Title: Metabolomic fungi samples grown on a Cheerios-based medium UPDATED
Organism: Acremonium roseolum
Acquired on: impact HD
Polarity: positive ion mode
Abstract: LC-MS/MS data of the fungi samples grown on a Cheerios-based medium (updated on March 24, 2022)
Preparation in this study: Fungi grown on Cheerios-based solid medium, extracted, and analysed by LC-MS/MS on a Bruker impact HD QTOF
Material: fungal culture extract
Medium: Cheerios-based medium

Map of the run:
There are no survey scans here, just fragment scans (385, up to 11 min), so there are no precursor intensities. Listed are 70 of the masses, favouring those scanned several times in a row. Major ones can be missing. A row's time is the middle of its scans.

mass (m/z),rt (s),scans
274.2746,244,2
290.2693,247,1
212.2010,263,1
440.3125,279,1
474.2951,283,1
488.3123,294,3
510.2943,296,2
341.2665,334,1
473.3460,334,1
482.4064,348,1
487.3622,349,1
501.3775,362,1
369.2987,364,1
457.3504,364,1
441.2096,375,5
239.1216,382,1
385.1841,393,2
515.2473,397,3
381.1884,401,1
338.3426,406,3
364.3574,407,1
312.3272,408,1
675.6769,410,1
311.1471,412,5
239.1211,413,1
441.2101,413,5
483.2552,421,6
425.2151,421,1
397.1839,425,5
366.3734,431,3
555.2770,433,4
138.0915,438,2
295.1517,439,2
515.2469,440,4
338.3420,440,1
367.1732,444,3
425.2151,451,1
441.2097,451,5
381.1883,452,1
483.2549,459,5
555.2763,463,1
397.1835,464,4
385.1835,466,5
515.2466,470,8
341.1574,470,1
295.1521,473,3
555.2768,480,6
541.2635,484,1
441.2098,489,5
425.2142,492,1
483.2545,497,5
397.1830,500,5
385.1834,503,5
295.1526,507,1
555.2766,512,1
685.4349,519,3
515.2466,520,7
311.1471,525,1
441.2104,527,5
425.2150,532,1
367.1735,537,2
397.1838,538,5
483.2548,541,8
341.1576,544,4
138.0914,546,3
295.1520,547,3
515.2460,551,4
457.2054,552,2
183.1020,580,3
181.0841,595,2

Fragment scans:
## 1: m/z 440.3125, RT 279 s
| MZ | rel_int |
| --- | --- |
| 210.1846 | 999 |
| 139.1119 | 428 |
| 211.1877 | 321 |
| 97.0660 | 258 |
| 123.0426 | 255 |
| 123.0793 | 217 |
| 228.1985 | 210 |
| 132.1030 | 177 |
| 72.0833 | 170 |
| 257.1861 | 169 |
C23H42N3O5+; most likely C23H41N3O5 as [M+H]+. No structure assigned.
Peak assignments:
- 139.1119 = C9H15O+
- 210.1846 = C13H24NO+
- 257.1861 = C13H25N2O3+
Chance of each structure for C23H41N3O5 [M+H]+:
- Beauveriolide VI, CCCCC(C)C1CC(=O)NC(C(C)C)C(=O)NC(C)C(=O)NC(CC(C)C)C(=O)O1: 19%
- Beauveriolide V, CCCCC(C)C1CC(=O)NC(C(C)C)C(=O)NC(C)C(=O)NC(C(C)CC)C(=O)O1: 13%
- not listed: 68%

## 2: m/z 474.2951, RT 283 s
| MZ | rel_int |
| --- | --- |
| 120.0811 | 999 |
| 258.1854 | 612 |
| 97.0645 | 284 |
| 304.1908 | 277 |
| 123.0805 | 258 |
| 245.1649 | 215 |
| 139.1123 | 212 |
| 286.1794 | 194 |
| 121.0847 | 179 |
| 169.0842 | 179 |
[M+H]+ of C26H39N3O5; a weak lead is Beauveriolide VII, CCCCC(C)C1CC(=O)NC(Cc2ccccc2)C(=O)NC(C)C(=O)NC(C(C)C)C(=O)O1 or something close to it.
Peak assignments:
- 97.0645 = C6H9O+
- 120.0811 = C8H10N+
- 139.1123 = C9H15O+
- 169.0842 = C7H11N3O2+•
- 245.1649 = C15H21N2O+
- 258.1854 = C17H24NO+
- 286.1794 = C18H24NO2+
- 304.1908 = C18H26NO3+

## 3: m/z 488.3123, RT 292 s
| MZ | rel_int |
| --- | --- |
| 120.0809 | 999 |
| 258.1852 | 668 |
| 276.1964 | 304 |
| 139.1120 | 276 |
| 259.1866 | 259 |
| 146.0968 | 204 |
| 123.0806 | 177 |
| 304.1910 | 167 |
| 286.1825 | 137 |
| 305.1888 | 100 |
[M+H]+ of C27H41N3O5; a weak lead is Beauveriolide III, CCCCC(C)C1CC(O)=NC(Cc2ccccc2)C(O)=NC(C)C(O)=NC(C(C)CC)C(=O)O1 or something close to it.
Peak assignments:
- 120.0809 = C8H10N+
- 139.1120 = C9H15O+
- 146.0968 = C10H12N+
- 258.1852 = C17H24NO+
- 276.1964 = C17H26NO2+
- 304.1910 = C18H26NO3+
Chance of each structure for C27H41N3O5 [M+H]+:
- Beauveriolide III, CCCCC(C)C1CC(O)=NC(Cc2ccccc2)C(O)=NC(C)C(O)=NC(C(C)CC)C(=O)O1: 23%
- Beauverolide I, CCCCC(C)C1CC(=O)NC(Cc2ccccc2)C(=O)NC(C)C(=O)NC(CC(C)C)C(=O)O1: 13%
- not listed: 64%

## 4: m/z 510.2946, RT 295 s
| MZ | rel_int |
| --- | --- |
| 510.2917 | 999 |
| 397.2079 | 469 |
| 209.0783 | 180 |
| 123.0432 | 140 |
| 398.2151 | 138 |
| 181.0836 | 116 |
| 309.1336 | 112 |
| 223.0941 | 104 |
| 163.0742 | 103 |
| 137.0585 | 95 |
Comes out with scan 3, and together they fit one molecule, C27H41N3O5, as [M+H]+ there and [M+Na]+ here. So this ion is probably C27H41N3NaO5+.
Peak assignments:
- 163.0742 = C10H11O2+
- 223.0941 = C10H16NaO4+
- 397.2079 = C21H30N2NaO4+
- 398.2151 = C21H31N2NaO4+•
- 510.2917 = C27H41N3NaO5+ precursor

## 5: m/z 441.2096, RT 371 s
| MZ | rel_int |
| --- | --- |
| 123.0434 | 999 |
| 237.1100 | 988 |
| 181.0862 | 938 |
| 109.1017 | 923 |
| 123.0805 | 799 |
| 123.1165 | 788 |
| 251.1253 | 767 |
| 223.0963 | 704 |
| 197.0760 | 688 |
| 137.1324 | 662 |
C20H34NaO9+; most likely C20H34O9 as [M+Na]+. No structure assigned. This scan alone may not settle the call.
Peak assignments:
- 109.1017 = C8H13+
- 123.1165 = C9H15+
- 137.1324 = C10H17+
- 223.0963 = C12H15O4+

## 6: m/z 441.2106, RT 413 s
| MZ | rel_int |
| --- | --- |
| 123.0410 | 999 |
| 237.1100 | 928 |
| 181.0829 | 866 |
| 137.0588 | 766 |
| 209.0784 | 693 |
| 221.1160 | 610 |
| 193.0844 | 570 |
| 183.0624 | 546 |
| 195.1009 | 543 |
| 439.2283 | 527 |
C20H34NaO9+; most likely C20H34O9 as [M+Na]+. No structure assigned. This scan alone may not settle the call.

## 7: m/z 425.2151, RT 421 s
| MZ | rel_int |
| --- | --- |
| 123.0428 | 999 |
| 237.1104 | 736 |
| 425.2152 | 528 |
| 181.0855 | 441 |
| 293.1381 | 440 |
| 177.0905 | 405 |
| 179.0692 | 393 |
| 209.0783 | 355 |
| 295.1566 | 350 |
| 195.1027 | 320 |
C20H34NaO8+; most likely C20H34O8 as [M+Na]+. No structure assigned.
Peak assignments:
- 177.0905 = C11H13O2+
- 425.2152 = C20H34NaO8+ precursor

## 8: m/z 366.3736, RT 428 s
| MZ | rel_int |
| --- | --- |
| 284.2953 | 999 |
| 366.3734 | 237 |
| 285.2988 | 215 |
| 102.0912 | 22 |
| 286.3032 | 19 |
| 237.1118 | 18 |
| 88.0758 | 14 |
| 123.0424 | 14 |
[M+H]+ of C24H47NO; probably N-cyclohexyloctadecanamide, CCCCCCCCCCCCCCCCCC(=O)NC1CCCCC1 or a near isomer. Likely class: Fatty Acyls.
Peak assignments:
- 284.2953 = C18H38NO+ loss of C6H10
- 366.3734 = C24H48NO+ precursor

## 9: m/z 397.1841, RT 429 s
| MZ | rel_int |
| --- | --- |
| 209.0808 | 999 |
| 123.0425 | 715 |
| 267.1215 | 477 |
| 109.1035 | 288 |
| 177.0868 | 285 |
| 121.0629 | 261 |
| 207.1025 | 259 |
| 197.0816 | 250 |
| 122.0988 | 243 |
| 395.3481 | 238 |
C18H30NaO8+; most likely C18H30O8 as [M+Na]+. No structure assigned. This scan alone may not settle the call.
Peak assignments:
- 207.1025 = C12H15O3+

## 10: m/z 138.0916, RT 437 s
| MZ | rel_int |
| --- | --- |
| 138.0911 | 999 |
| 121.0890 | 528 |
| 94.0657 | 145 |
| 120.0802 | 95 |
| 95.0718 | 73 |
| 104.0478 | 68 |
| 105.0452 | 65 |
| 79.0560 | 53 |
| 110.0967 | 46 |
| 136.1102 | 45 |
C8H12NO+; most likely C8H11NO as [M+H]+. No structure assigned.
Peak assignments:
- 94.0657 = C6H8N+ loss of C2H4O
- 110.0967 = C7H12N+ loss of CO
- 120.0802 = C8H10N+ loss of H2O
- 121.0890 = C8H11N+•
- 138.0911 = C8H12NO+ precursor

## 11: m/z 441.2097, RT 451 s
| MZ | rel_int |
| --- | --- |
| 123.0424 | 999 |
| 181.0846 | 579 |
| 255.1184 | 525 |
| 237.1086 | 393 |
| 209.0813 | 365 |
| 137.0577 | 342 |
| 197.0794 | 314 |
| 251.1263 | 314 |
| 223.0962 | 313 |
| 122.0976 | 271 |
C20H34NaO9+; most likely C20H34O9 as [M+Na]+. No structure assigned. This scan alone may not settle the call.
Peak assignments:
- 223.0962 = C12H15O4+

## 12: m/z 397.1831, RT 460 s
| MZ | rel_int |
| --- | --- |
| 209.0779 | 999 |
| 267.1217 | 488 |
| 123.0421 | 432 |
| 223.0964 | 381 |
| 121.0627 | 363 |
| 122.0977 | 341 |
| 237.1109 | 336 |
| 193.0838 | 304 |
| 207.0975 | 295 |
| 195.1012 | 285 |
C18H30NaO8+; most likely C18H30O8 as [M+Na]+. No structure assigned. This scan alone may not settle the call.
Peak assignments:
- 207.0975 = C10H16NaO3+
- 223.0964 = C12H15O4+

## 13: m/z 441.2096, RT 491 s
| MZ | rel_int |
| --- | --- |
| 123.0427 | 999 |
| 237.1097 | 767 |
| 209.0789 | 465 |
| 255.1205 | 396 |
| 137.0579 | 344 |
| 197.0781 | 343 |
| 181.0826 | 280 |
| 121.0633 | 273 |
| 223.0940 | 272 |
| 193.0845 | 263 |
C20H34NaO9+; most likely C20H34O9 as [M+Na]+. No structure assigned. This scan alone may not settle the call.
Peak assignments:
- 223.0940 = C10H16NaO4+

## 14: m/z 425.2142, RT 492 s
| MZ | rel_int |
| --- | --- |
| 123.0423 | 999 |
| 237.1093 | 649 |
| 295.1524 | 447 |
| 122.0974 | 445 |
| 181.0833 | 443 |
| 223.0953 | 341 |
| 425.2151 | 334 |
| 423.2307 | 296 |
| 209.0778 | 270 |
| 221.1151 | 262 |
C20H34NaO8+; most likely C20H34O8 as [M+Na]+. No structure assigned.

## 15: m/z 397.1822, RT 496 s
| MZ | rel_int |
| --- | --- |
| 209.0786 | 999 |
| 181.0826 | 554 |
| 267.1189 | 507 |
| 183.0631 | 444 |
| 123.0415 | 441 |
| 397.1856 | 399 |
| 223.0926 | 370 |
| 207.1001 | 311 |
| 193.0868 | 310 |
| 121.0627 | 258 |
C18H30NaO8+; most likely C18H30O8 as [M+Na]+. No structure assigned. This scan alone may not settle the call.
Peak assignments:
- 223.0926 = C10H16NaO4+
- 397.1856 = C18H30NaO8+ precursor

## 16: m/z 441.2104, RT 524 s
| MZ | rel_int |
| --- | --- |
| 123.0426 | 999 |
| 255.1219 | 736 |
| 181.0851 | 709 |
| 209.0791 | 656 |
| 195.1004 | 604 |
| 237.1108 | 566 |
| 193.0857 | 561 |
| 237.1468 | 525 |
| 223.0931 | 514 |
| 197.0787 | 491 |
C20H34NaO9+; most likely C20H34O9 as [M+Na]+. No structure assigned. This scan alone may not settle the call.
Peak assignments:
- 223.0931 = C10H16NaO4+

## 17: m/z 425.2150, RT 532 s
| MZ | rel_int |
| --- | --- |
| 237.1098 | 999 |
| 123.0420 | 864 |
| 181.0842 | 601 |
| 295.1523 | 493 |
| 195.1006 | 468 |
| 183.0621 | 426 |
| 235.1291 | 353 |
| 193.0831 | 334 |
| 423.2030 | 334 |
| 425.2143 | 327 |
C20H34NaO8+; most likely C20H34O8 as [M+Na]+. No structure assigned.

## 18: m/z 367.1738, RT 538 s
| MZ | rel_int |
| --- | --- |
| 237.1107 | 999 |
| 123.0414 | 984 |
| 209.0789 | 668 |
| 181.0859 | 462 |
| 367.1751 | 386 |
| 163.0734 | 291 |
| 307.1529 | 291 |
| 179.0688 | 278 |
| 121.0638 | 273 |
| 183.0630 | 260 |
C17H28NaO7+; most likely C17H28O7 as [M+Na]+. No structure assigned. This scan alone may not settle the call.
Peak assignments:
- 163.0734 = C8H12NaO2+
- 367.1751 = C17H28NaO7+ precursor

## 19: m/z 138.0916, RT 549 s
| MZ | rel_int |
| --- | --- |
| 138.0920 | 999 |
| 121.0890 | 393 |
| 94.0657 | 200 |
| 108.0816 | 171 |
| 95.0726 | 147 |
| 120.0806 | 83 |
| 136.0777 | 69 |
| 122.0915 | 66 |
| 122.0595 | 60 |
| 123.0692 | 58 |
C8H12NO+; most likely C8H11NO as [M+H]+. No structure assigned.
Peak assignments:
- 94.0657 = C6H8N+ loss of C2H4O
- 108.0816 = C7H10N+ loss of CH2O
- 120.0806 = C8H10N+ loss of H2O
- 121.0890 = C8H11N+•
- 122.0595 = C7H8NO+ loss of CH4
- 138.0920 = C8H12NO+ precursor

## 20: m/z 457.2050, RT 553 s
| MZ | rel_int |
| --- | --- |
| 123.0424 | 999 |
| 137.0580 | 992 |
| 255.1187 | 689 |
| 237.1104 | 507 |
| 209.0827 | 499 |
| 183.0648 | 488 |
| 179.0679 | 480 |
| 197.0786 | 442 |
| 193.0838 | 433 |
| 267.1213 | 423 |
C20H34NaO10+; most likely C20H34O10 as [M+Na]+. No structure assigned. This scan alone may not settle the call.

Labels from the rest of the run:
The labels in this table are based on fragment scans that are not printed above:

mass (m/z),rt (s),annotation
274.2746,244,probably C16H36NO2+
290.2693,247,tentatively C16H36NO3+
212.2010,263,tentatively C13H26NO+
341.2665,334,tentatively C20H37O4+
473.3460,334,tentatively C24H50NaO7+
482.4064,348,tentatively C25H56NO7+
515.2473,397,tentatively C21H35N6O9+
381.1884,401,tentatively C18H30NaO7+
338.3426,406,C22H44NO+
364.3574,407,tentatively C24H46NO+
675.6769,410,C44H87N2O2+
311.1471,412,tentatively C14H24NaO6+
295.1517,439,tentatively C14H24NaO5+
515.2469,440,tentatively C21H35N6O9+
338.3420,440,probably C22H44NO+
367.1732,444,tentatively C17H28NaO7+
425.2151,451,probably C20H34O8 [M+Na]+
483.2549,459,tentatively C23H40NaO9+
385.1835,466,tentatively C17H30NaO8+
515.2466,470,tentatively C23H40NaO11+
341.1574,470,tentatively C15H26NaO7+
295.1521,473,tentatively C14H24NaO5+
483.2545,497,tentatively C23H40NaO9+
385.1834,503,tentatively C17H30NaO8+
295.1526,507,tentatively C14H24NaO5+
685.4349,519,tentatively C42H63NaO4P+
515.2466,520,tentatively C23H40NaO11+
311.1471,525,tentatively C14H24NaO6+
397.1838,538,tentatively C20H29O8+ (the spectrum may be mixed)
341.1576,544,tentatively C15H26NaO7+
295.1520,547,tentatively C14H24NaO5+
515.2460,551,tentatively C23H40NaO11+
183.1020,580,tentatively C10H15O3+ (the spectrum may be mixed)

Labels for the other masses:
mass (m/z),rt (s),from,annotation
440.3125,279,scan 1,probably C23H41N3O5 [M+H]+
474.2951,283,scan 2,"tentatively Beauveriolide VII or an isomer, C26H39N3O5 [M+H]+"
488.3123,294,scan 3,"tentatively Beauveriolide III or an isomer, C27H41N3O5 [M+H]+"
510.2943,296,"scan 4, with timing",probably [M+Na]+ of the molecule that gives 488.3123 (tentatively Beauveriolide III or an isomer)
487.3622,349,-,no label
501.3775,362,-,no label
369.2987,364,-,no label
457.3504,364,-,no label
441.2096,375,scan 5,probably C20H34O9 [M+Na]+
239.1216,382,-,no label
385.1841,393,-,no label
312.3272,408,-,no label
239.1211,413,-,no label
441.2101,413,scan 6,probably C20H34O9 [M+Na]+
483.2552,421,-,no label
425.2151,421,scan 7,probably C20H34O8 [M+Na]+
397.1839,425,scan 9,probably C18H30O8 [M+Na]+
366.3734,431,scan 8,"likely N-cyclohexyloctadecanamide or an isomer, C24H47NO [M+H]+, usually a lab contaminant"
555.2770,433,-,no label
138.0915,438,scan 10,probably C8H11NO [M+H]+
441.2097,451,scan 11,probably C20H34O9 [M+Na]+
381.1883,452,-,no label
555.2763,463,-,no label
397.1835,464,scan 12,probably C18H30O8 [M+Na]+
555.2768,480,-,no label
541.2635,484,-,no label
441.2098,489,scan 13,probably C20H34O9 [M+Na]+
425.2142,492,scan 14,probably C20H34O8 [M+Na]+
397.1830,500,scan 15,probably C18H30O8 [M+Na]+
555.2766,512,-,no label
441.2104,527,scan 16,probably C20H34O9 [M+Na]+
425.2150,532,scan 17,probably C20H34O8 [M+Na]+
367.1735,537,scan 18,probably C17H28O7 [M+Na]+
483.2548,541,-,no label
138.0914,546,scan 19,probably C8H11NO [M+H]+
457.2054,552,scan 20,probably C20H34O10 [M+Na]+
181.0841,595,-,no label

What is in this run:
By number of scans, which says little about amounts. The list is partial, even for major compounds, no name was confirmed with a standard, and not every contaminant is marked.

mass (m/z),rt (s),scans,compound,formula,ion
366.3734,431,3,"likely N-cyclohexyloctadecanamide or an isomer, usually a lab contaminant",C24H47NO,[M+H]+
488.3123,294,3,tentatively Beauveriolide III or an isomer,C27H41N3O5,[M+H]+
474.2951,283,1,tentatively Beauveriolide VII or an isomer,C26H39N3O5,[M+H]+